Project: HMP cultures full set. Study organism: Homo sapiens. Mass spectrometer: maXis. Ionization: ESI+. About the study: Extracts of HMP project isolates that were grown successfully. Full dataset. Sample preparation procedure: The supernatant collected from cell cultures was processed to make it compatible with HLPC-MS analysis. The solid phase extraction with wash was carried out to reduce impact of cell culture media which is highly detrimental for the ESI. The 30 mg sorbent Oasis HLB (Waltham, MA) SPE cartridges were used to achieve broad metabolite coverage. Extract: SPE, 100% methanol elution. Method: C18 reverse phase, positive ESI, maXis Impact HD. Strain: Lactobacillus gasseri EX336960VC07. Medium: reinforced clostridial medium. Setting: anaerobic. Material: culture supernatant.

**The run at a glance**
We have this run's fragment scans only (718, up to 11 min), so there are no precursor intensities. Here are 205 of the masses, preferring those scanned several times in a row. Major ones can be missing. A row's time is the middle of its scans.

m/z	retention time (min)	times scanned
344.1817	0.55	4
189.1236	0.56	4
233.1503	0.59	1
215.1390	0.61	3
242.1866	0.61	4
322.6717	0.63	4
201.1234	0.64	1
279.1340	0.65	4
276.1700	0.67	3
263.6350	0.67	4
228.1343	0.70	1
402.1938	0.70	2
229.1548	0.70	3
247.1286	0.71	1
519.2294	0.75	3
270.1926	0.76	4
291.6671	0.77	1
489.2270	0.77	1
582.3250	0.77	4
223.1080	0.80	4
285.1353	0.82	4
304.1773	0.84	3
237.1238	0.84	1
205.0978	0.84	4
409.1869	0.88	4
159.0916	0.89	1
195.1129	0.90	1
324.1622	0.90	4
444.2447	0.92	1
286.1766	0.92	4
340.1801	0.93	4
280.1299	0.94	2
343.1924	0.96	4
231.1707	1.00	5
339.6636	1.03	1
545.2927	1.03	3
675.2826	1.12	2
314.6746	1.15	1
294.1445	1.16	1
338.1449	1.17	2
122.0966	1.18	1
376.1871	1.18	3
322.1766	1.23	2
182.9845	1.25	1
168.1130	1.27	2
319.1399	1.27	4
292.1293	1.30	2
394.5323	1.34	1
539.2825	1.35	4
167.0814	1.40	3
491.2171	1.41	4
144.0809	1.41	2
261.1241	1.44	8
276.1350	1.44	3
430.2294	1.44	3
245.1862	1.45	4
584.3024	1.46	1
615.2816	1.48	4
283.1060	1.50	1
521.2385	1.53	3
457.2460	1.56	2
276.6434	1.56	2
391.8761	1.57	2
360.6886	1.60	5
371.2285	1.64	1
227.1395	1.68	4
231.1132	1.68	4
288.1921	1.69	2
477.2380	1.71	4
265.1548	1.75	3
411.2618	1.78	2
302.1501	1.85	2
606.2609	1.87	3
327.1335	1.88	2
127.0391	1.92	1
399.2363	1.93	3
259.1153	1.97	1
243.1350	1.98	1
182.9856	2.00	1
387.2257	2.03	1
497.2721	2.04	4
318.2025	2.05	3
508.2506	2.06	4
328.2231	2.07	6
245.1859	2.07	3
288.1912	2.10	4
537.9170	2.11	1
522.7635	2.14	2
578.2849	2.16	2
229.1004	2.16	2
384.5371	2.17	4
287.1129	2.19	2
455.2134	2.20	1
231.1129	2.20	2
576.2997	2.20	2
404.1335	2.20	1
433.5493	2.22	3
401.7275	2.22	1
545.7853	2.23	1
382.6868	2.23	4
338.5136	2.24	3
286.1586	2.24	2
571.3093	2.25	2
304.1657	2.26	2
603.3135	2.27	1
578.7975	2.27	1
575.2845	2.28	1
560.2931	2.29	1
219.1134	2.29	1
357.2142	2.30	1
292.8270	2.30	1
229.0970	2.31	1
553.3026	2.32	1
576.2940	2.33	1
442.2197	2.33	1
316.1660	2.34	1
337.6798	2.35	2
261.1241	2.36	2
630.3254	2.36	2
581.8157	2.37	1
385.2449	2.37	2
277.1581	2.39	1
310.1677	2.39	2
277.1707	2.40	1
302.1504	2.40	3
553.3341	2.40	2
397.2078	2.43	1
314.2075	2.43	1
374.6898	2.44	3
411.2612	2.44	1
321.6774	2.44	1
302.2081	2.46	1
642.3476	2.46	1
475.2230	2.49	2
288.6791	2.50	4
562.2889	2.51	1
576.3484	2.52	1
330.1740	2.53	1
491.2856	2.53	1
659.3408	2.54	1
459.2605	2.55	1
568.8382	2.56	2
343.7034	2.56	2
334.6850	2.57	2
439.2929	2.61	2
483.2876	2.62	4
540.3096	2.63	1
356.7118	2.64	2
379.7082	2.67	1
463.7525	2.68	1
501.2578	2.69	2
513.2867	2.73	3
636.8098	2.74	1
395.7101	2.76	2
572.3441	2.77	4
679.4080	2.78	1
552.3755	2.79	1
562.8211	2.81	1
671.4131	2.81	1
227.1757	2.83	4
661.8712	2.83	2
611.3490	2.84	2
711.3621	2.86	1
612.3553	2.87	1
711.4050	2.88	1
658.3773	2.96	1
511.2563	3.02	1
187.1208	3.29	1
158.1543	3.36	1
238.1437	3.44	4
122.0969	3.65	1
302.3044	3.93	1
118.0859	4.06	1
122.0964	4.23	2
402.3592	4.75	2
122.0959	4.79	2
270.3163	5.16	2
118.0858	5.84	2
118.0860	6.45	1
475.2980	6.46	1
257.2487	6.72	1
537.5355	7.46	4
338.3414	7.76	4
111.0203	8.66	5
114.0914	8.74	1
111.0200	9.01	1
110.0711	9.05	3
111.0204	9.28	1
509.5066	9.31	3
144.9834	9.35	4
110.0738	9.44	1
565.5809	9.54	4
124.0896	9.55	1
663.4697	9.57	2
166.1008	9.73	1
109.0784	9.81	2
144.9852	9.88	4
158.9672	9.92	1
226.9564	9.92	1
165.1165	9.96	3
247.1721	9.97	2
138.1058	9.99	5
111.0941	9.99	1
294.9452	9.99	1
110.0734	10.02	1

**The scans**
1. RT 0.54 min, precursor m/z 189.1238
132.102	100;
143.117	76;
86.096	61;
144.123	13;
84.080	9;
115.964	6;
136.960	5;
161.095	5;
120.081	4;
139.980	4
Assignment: C8H16N2O3, [M+H]+: Gly-Leu or an isomer (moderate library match). CC(C)CC(NC(=O)CN)C(=O)O. (Organic acids and derivatives > Carboxylic acids and derivatives).
Peaks: 86.096: C5H12N+; 132.102: C6H14NO2+; 143.117: C7H15N2O+

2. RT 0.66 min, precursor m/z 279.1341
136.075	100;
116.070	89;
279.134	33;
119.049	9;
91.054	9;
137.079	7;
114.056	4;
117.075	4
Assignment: C14H18N2O4, seen as [M+H]+. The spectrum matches tyrosyl-proline, NC(Cc1ccc(O)cc1)C(=O)N1CCCC1C(=O)O (MSI level 2). (Organic acids and derivatives > Carboxylic acids and derivatives).
Peaks: 91.054: C7H7+ benzyl/tropylium; 114.056: C5H8NO2+; 116.070: C5H10NO2+; 119.049: C8H7O+; 136.075: C8H10NO+ tyrosine immonium; 279.134: precursor

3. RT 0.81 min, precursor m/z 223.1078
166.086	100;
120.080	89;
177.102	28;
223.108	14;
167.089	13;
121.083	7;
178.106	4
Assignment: C11H14N2O3, seen as [M+H]+. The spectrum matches Glycyl-L-phenylalanine, NCC(=O)NC(Cc1ccccc1)C(=O)O (MSI level 2). A positional isomer or stereoisomer could give the same spectrum. Belongs to Organic acids and derivatives / Carboxylic acids and derivatives.
Peaks: 166.086: C9H12NO2+; 177.102: C10H13N2O+; 223.108: precursor

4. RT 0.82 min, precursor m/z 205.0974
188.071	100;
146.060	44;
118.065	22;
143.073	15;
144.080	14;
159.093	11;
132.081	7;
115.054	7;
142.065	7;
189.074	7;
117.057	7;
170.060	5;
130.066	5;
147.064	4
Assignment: [M+H]+, C11H12N2O2, NC(Cc1c[nH]c2ccccc12)C(=O)O, Tryptophan [level 2] Isomers are not excluded. (Organoheterocyclic compounds / Indoles and derivatives).
Peaks: 115.054: C9H7+; 118.065: C8H8N+; 130.066: C9H8N+ indolylmethyl (quinolinium); 132.081: C9H10N+; 142.065: C10H8N+; 143.073: C10H9N+•; 144.080: C10H10N+; 146.060: C9H8NO+; 170.060: C11H8NO+; 188.071: C11H10NO2+

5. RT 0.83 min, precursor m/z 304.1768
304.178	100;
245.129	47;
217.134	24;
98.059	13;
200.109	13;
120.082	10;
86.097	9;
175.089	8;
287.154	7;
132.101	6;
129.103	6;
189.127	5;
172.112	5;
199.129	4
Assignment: [M+H]+ of C15H21N5O2; probably N=C(N)NCCCC1NC(=O)C(Cc2ccccc2)NC1=O or a near isomer. Class: Carboxylic acids and derivatives.
Peaks: 86.097: C5H12N+; 98.059: C5H8NO+; 132.101: C6H14NO2+; 172.112: C12H14N+; 217.134: C13H17N2O+; 245.129: C14H17N2O2+; 304.178: precursor

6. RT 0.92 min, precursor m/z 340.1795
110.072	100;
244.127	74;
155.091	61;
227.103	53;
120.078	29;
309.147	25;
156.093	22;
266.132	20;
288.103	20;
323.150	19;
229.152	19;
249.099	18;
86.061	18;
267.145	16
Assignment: Tentatively Alogliptin, Cn1c(=O)cc(N2CCCC(N)C2)n(Cc2ccccc2C#N)c1=O or a related isomer (C18H21N5O2, [M+H]+). This scan alone may not settle the call.
Candidates for C18H21N5O2 [M+H]+, with the chance of each: Alogliptin, Cn1c(=O)cc(N2CCCC(N)C2)n(Cc2ccccc2C#N)c1=O (26%); none of these (74%)
Peaks: 86.061: C4H8NO+; 155.091: C6H11N4O+; 227.103: C13H13N3O+•; 249.099: C14H11N5+•; 267.145: C15H17N5+•; 323.150: C18H19N4O2+

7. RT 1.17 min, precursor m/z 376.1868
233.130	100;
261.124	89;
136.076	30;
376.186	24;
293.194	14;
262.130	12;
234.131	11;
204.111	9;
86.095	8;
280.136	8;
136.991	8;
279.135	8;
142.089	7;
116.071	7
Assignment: Tentatively Pro-Tyr-Pro, O=C(NC(Cc1ccc(O)cc1)C(=O)N1CCCC1C(=O)O)C1CCCN1 or a related isomer (C19H25N3O5, [M+H]+).
Peaks: 86.095: C5H12N+; 116.071: C5H10NO2+; 136.076: C8H10NO+; 233.130: C13H17N2O2+; 261.124: C14H17N2O3+; 262.130: C14H18N2O3+•; 376.186: precursor

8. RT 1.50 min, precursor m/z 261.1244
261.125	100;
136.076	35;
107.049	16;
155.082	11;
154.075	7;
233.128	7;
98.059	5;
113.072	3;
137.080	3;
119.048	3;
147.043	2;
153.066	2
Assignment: Level 3: C14H16N2O3 | [M+H]+ | cyclo(tyrosyl-prolyl) or isomer | O=C1C(Cc2ccc(O)cc2)N=C(O)C2CCCN12. (Organic acids and derivatives > Carboxylic acids and derivatives).
Peaks: 98.059: C5H8NO+; 107.049: C7H7O+; 113.072: C5H9N2O+; 119.048: C8H7O+; 136.076: C8H10NO+; 147.043: C9H7O2+; 153.066: C7H9N2O2+; 155.082: C7H11N2O2+; 233.128: C13H17N2O2+; 261.125: precursor

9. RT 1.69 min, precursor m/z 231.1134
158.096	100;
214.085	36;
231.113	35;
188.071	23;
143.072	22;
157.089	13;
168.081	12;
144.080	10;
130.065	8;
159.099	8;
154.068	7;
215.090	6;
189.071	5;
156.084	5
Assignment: Tentative: Tetrahydroharman-3-carboxylic acid (C13H14N2O2, [M+H]+), C1(C(=O)O)Cc2c([nH]c3ccccc23)C(C)N1, or a close isomer. Class: Alkaloids and derivatives > Harmala alkaloids.
Peaks: 130.065: C9H8N+; 143.072: C10H9N+•; 144.080: C10H10N+; 157.089: C11H11N+•; 158.096: C11H12N+; 168.081: C12H10N+; 188.071: C11H10NO2+; 214.085: C13H12NO2+; 231.113: precursor

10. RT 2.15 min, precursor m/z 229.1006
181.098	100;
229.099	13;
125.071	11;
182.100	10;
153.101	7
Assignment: Tentatively cyclo(methionylpropyl), CSCCC1NC(=O)C2CCCN2C1=O or a related isomer (C10H16N2O2S, [M+H]+).
Peaks: 125.071: C6H9N2O+; 153.101: C8H13N2O+; 181.098: C9H13N2O2+; 229.099: precursor

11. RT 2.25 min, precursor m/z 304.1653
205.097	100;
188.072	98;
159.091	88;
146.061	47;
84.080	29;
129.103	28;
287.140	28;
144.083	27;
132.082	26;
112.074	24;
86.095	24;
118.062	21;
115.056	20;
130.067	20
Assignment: [M+H]+ of C16H21N3O3; probably Val-trp, CC(C)C(N)C(=O)NC(Cc1c[nH]c2ccccc12)C(=O)O or a near isomer. Class: Carboxylic acids and derivatives.
Candidates for C16H21N3O3 [M+H]+, with the chance of each: Val-trp, CC(C)C(N)C(=O)NC(Cc1c[nH]c2ccccc12)C(=O)O (45%); 2-(2-aminopentanoylamino)-3-(1H-indol-3-yl)propanoic acid, CCCC(N)C(=O)NC(Cc1c[nH]c2ccccc12)C(=O)O (11%); NCCCCC(=O)NC(Cc1c[nH]c2ccccc12)C(=O)O (in silico) (5%); none of these (39%)
Peaks: 84.080: C5H10N+; 86.095: C5H12N+; 112.074: C6H10NO+; 146.061: C9H8NO+; 159.091: C10H11N2+; 205.097: C11H13N2O2+; 287.140: C16H19N2O3+

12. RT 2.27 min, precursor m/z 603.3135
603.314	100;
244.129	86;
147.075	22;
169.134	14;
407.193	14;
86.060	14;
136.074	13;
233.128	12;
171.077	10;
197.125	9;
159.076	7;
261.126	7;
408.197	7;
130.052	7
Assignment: [M+H]+ of C29H42N6O8; probably CC(C)C(N)C(=O)N1CCCC1C(=O)NC(Cc1ccc(O)cc1)C(=O)N1CCCC1C(=O)NC(CCC(N)=O)C(=O)O or a near isomer. Class: Polypeptides.
Peaks: 86.060: C4H8NO+; 147.075: C5H11N2O3+; 159.076: C6H11N2O3+; 169.134: C9H17N2O+; 171.077: C7H11N2O3+; 197.125: C5H17N4O4+; 233.128: C13H17N2O2+; 244.129: C10H18N3O4+; 261.126: C19H17O+; 603.314: precursor

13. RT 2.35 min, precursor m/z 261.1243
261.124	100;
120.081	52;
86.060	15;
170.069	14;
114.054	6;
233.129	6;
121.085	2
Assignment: Formula C14H16N2O3, ion [M+H]+. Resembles cyclo(Phe-4-Hyp) (O=C1NC(Cc2ccccc2)C(=O)N2CC(O)CC12) but not peak for peak; possibly an isomer. Belongs to Organic acids and derivatives / Carboxylic acids and derivatives.
Peaks: 114.054: C5H8NO2+; 170.069: C7H10N2O3+•; 233.129: C13H17N2O2+; 261.124: precursor

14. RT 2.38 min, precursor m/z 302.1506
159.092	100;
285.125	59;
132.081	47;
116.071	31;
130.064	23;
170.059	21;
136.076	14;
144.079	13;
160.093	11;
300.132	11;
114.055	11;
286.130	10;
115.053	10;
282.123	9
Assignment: [M+H]+ of C16H19N3O3; probably trp-pro, NC(Cc1c[nH]c2ccccc12)C(=O)N1CCCC1C(=O)O or a near isomer. Class: Carboxylic acids and derivatives.
Peaks: 114.055: C5H8NO2+; 115.053: C9H7+; 116.071: C5H10NO2+; 130.064: C9H8N+; 132.081: C9H10N+; 136.076: C8H10NO+; 144.079: C10H10N+; 159.092: C10H11N2+; 170.059: C11H8NO+; 285.125: C16H17N2O3+

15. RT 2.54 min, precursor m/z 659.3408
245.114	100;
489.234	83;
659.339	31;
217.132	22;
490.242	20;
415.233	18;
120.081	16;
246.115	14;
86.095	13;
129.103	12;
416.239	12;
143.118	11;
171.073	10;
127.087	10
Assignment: [M+H]+ of C32H46N6O9; probably CC(NC(=O)C(N)C(C)C)C(=O)N1CCCC1C(=O)NC(Cc1ccccc1)C(=O)N1CCCC1C(=O)NC(CCC(=O)O)C(=O)O or a near isomer. Class: Carboxylic acids and derivatives.
Peaks: 127.087: C6H11N2O+; 143.118: C7H15N2O+; 217.132: C13H17N2O+; 490.242: C26H36NO8+; 659.339: precursor

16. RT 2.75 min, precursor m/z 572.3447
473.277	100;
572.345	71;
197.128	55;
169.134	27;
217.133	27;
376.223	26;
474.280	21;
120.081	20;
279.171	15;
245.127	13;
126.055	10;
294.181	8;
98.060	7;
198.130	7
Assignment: Tentatively CC(C)CC(NC(=O)C(Cc1ccccc1)NC(=O)C1CCCN1C(=O)C1CCCN1C(=O)C(N)C(C)C)C(=O)O or a related isomer (C30H45N5O6, [M+H]+). Class: Polypeptides.
Peaks: 98.060: C5H8NO+; 126.055: C6H8NO2+; 169.134: C9H17N2O+; 197.128: C10H17N2O2+; 217.133: C13H17N2O+; 245.127: C14H17N2O2+; 279.171: C15H23N2O3+; 294.181: C15H24N3O3+; 376.223: C20H30N3O4+; 572.345: precursor

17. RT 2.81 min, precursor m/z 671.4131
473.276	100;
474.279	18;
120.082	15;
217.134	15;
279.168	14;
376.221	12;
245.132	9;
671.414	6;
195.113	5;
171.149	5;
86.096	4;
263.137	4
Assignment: Tentatively CC(C)CC(NC(=O)C(Cc1ccccc1)NC(=O)C1CCCN1C(=O)C1CCCN1C(=O)C(NC(=O)C(N)C(C)C)C(C)C)C(=O)O or a related isomer (C35H54N6O7, [M+H]+). Class: Polypeptides.
Peaks: 86.096: C5H12N+; 171.149: C9H19N2O+; 195.113: C10H15N2O2+; 217.134: C13H17N2O+; 245.132: C19H17+; 263.137: C14H19N2O3+; 376.221: C20H30N3O4+; 473.276: C25H37N4O5+; 671.414: precursor

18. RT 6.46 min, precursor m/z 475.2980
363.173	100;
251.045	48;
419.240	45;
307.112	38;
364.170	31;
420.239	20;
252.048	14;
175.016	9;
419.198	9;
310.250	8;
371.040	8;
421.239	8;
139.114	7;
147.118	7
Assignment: [M+H]+ of C28H43O4P; best candidate, uncertain: bis(2,4-ditert-butylphenyl) hydrogen phosphate, CC(C)(C)c1ccc(OP(=O)(O)Oc2ccc(C(C)(C)C)cc2C(C)(C)C)c(C(C)(C)C)c1. This scan alone may not settle the call.
Candidates for C28H43O4P [M+H]+, with the chance of each: bis(2,4-ditert-butylphenyl) hydrogen phosphate, CC(C)(C)c1ccc(OP(=O)(O)Oc2ccc(C(C)(C)C)cc2C(C)(C)C)c(C(C)(C)C)c1 (53%); bis(3,5-ditert-butylphenyl) hydrogen phosphate, CC(C)(C)c1cc(OP(=O)(O)Oc2cc(C(C)(C)C)cc(C(C)(C)C)c2)cc(C(C)(C)C)c1 (3%); none of these (44%)
Peaks: 175.016: C6H8O4P+; 251.045: C12H12O4P+; 363.173: C20H28O4P+; 420.239: C24H37O4P+•

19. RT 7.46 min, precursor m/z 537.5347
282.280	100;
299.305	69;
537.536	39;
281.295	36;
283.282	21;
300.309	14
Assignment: Tentatively N-[2-(hexadecanoylamino)ethyl]hexadecanamide, CCCCCCCCCCCCCCCC(=O)NCCNC(=O)CCCCCCCCCCCCCCC or a related isomer (C34H68N2O2, [M+H]+). Class: Fatty Acyls.
Peaks: 281.295: C18H37N2+; 282.280: C18H36NO+; 299.305: C18H39N2O+; 537.536: precursor

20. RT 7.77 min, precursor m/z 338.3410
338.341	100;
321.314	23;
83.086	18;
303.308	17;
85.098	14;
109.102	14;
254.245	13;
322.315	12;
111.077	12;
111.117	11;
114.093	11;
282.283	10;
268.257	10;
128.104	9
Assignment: Likely the lipid FA 22:1 amide (C22H43NO, [M+H]+).

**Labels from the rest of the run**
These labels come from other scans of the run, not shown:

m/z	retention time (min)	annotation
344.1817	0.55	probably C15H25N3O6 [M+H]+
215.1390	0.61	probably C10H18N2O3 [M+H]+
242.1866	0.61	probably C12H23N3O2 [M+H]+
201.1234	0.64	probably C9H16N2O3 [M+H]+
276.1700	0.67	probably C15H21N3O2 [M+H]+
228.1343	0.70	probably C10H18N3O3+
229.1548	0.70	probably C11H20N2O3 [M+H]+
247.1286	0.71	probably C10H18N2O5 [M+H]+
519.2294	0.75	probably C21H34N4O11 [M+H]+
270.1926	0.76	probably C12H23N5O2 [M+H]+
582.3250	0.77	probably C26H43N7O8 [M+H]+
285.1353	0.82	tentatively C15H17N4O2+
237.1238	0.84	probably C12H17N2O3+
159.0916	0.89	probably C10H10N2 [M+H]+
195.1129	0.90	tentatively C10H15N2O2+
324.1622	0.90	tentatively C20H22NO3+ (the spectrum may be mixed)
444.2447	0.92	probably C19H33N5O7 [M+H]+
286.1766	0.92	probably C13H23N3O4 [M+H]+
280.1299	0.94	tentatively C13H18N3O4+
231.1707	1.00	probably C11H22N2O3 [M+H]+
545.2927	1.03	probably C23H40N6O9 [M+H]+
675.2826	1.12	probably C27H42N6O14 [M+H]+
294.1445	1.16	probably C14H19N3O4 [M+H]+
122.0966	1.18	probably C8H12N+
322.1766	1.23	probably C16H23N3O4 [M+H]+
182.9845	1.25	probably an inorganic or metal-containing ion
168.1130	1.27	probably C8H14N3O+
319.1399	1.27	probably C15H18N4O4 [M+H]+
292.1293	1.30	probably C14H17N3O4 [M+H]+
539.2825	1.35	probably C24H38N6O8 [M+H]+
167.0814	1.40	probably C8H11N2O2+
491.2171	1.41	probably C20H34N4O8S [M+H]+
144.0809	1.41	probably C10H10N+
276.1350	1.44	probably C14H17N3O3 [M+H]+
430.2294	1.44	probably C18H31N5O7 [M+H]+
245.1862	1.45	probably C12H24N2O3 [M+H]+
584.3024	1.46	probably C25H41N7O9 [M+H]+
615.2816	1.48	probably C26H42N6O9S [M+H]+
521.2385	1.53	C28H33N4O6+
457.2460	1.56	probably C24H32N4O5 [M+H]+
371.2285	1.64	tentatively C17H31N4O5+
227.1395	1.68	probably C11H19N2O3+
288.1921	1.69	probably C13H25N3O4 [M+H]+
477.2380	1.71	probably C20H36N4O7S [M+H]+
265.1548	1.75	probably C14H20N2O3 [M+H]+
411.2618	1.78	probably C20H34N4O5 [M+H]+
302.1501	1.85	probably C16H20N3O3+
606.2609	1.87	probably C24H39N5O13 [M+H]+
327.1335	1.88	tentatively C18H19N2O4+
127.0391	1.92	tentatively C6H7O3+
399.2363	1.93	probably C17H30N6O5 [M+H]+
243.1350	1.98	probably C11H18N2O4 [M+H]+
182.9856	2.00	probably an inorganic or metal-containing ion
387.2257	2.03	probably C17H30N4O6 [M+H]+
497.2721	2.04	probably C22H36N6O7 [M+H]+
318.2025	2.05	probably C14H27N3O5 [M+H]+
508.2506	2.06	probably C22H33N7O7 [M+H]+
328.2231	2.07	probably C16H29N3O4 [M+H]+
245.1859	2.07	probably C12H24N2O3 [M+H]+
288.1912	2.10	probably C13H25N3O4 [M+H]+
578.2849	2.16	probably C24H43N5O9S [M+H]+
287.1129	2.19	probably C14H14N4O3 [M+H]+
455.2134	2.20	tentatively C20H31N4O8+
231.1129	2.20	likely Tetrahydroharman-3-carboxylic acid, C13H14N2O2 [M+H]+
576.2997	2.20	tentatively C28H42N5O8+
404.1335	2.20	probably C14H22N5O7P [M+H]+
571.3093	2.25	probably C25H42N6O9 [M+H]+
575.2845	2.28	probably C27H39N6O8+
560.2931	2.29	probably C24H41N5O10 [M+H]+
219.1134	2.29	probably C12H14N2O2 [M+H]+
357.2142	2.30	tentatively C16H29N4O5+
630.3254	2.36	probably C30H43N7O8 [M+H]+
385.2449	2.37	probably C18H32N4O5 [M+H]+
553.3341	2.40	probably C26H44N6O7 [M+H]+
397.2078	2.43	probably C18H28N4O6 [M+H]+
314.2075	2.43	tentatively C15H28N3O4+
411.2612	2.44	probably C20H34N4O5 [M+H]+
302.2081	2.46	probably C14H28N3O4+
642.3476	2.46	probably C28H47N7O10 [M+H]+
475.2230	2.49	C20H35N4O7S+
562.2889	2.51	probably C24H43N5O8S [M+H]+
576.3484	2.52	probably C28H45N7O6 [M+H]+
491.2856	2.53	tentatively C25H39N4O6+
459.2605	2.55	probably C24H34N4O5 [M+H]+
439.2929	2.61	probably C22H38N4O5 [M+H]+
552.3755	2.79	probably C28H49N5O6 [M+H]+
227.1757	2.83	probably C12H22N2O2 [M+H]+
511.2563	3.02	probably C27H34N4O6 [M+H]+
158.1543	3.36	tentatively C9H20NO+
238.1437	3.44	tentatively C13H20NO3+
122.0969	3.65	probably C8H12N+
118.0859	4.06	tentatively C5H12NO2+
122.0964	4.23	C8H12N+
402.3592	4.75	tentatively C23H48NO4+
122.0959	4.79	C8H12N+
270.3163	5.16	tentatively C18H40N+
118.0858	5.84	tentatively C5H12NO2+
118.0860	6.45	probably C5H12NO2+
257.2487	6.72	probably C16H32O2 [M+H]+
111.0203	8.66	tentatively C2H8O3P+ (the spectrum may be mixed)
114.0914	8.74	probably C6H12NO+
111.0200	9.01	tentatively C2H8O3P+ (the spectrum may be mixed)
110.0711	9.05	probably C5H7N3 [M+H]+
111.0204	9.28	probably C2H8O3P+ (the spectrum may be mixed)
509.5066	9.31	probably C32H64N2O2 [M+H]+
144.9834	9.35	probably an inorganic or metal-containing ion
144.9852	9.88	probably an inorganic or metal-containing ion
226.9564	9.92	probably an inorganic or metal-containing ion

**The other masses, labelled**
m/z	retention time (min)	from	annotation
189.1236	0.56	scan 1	tentatively Gly-Leu or an isomer, C8H16N2O3 [M+H]+
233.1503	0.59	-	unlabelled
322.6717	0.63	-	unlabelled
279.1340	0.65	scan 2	putatively tyrosyl-proline, C14H18N2O4 [M+H]+
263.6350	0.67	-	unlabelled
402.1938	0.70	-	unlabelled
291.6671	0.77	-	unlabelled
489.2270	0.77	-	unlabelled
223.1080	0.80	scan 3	putatively Glycyl-L-phenylalanine, C11H14N2O3 [M+H]+
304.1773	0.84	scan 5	likely N=C(N)NCCCC1NC(=O)C(Cc2ccccc2)NC1=O or an isomer, C15H21N5O2 [M+H]+
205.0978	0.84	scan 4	putatively Tryptophan, C11H12N2O2 [M+H]+
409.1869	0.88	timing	probably [2M+H]+ of the molecule that gives 205.0978 (putatively Tryptophan)
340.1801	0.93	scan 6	tentatively Alogliptin or an isomer, C18H21N5O2 [M+H]+
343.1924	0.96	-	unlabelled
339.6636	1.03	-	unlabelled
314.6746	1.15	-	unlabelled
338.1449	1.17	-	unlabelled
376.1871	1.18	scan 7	tentatively Pro-Tyr-Pro or an isomer, C19H25N3O5 [M+H]+
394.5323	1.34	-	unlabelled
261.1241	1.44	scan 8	tentatively cyclo(tyrosyl-prolyl) or an isomer, C14H16N2O3 [M+H]+
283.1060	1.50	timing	probably [M+Na]+ of the molecule that gives 261.1241 (tentatively cyclo(tyrosyl-prolyl) or an isomer)
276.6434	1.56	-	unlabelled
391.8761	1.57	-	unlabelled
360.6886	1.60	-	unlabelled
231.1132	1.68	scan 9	tentatively Tetrahydroharman-3-carboxylic acid or an isomer, C13H14N2O2 [M+H]+
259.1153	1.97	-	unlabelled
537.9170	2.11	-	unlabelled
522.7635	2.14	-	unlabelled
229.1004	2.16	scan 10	tentatively cyclo(methionylpropyl) or an isomer, C10H16N2O2S [M+H]+
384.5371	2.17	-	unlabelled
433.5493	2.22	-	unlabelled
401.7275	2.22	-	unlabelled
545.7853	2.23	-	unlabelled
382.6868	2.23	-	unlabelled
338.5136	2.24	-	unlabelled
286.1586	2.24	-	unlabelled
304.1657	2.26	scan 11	likely Val-trp or an isomer, C16H21N3O3 [M+H]+
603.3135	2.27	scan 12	likely CC(C)C(N)C(=O)N1CCCC1C(=O)NC(Cc1ccc(O)cc1)C(=O)N1CCCC1C(=O)NC(CCC(N)=O)C(=O)O or an isomer, C29H42N6O8 [M+H]+
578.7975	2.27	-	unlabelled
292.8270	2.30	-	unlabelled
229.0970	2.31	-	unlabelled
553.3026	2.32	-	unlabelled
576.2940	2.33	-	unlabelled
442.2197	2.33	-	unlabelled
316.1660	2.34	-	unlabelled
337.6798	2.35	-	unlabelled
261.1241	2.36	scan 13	tentatively cyclo(Phe-4-Hyp) or an isomer, C14H16N2O3 [M+H]+
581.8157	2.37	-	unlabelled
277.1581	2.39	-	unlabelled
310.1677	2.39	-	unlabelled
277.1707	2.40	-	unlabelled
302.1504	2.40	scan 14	likely trp-pro or an isomer, C16H19N3O3 [M+H]+
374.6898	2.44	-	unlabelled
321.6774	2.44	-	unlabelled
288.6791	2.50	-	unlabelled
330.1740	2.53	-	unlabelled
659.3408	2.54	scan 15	likely CC(NC(=O)C(N)C(C)C)C(=O)N1CCCC1C(=O)NC(Cc1ccccc1)C(=O)N1CCCC1C(=O)NC(CCC(=O)O)C(=O)O or an isomer, C32H46N6O9 [M+H]+
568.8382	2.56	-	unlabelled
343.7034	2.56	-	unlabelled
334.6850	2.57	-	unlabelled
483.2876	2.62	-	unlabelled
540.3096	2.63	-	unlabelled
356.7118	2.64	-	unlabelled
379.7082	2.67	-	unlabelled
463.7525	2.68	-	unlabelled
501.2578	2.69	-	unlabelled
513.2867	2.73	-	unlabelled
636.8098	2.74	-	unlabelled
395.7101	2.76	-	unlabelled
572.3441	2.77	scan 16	tentatively CC(C)CC(NC(=O)C(Cc1ccccc1)NC(=O)C1CCCN1C(=O)C1CCCN1C(=O)C(N)C(C)C)C(=O)O or an isomer, C30H45N5O6 [M+H]+
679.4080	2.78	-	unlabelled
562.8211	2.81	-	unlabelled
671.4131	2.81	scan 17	tentatively CC(C)CC(NC(=O)C(Cc1ccccc1)NC(=O)C1CCCN1C(=O)C1CCCN1C(=O)C(NC(=O)C(N)C(C)C)C(C)C)C(=O)O or an isomer, C35H54N6O7 [M+H]+
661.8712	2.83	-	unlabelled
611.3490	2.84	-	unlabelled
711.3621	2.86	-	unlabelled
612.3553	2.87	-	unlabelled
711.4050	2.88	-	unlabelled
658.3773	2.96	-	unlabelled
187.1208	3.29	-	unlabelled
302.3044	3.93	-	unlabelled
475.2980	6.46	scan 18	tentatively bis(2,4-ditert-butylphenyl) hydrogen phosphate, C28H43O4P [M+H]+, usually a lab contaminant
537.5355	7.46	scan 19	tentatively N-[2-(hexadecanoylamino)ethyl]hexadecanamide or an isomer, C34H68N2O2 [M+H]+, usually a lab contaminant
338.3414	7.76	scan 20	likely FA 22:1 amide, C22H43NO [M+H]+, usually a lab contaminant
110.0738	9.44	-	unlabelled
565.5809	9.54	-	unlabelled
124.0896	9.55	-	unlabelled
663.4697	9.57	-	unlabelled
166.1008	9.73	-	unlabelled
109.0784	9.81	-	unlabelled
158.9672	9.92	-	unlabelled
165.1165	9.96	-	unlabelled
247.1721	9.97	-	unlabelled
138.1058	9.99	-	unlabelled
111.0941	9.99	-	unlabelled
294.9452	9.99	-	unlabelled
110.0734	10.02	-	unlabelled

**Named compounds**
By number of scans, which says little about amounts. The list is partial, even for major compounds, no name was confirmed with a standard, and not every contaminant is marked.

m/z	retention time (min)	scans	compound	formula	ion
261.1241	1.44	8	tentatively cyclo(tyrosyl-prolyl) or an isomer	C14H16N2O3	[M+H]+
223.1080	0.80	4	putatively Glycyl-L-phenylalanine	C11H14N2O3	[M+H]+
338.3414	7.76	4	likely FA 22:1 amide, usually a lab contaminant	C22H43NO	[M+H]+
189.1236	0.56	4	tentatively Gly-Leu or an isomer	C8H16N2O3	[M+H]+
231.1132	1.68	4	tentatively Tetrahydroharman-3-carboxylic acid or an isomer	C13H14N2O2	[M+H]+
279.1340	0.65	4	putatively tyrosyl-proline	C14H18N2O4	[M+H]+
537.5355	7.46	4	tentatively N-[2-(hexadecanoylamino)ethyl]hexadecanamide or an isomer, usually a lab contaminant	C34H68N2O2	[M+H]+
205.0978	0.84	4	putatively Tryptophan	C11H12N2O2	[M+H]+
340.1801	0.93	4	tentatively Alogliptin or an isomer	C18H21N5O2	[M+H]+
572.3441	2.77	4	tentatively CC(C)CC(NC(=O)C(Cc1ccccc1)NC(=O)C1CCCN1C(=O)C1CCCN1C(=O)C(N)C(C)C)C(=O)O or an isomer	C30H45N5O6	[M+H]+
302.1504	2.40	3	likely trp-pro or an isomer	C16H19N3O3	[M+H]+
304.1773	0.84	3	likely N=C(N)NCCCC1NC(=O)C(Cc2ccccc2)NC1=O or an isomer	C15H21N5O2	[M+H]+
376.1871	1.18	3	tentatively Pro-Tyr-Pro or an isomer	C19H25N3O5	[M+H]+
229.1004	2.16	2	tentatively cyclo(methionylpropyl) or an isomer	C10H16N2O2S	[M+H]+
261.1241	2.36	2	tentatively cyclo(Phe-4-Hyp) or an isomer	C14H16N2O3	[M+H]+
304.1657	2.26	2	likely Val-trp or an isomer	C16H21N3O3	[M+H]+
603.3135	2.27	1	likely CC(C)C(N)C(=O)N1CCCC1C(=O)NC(Cc1ccc(O)cc1)C(=O)N1CCCC1C(=O)NC(CCC(N)=O)C(=O)O or an isomer	C29H42N6O8	[M+H]+
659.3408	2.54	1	likely CC(NC(=O)C(N)C(C)C)C(=O)N1CCCC1C(=O)NC(Cc1ccccc1)C(=O)N1CCCC1C(=O)NC(CCC(=O)O)C(=O)O or an isomer	C32H46N6O9	[M+H]+
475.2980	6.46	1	tentatively bis(2,4-ditert-butylphenyl) hydrogen phosphate, usually a lab contaminant	C28H43O4P	[M+H]+
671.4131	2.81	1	tentatively CC(C)CC(NC(=O)C(Cc1ccccc1)NC(=O)C1CCCN1C(=O)C1CCCN1C(=O)C(NC(=O)C(N)C(C)C)C(C)C)C(=O)O or an isomer	C35H54N6O7	[M+H]+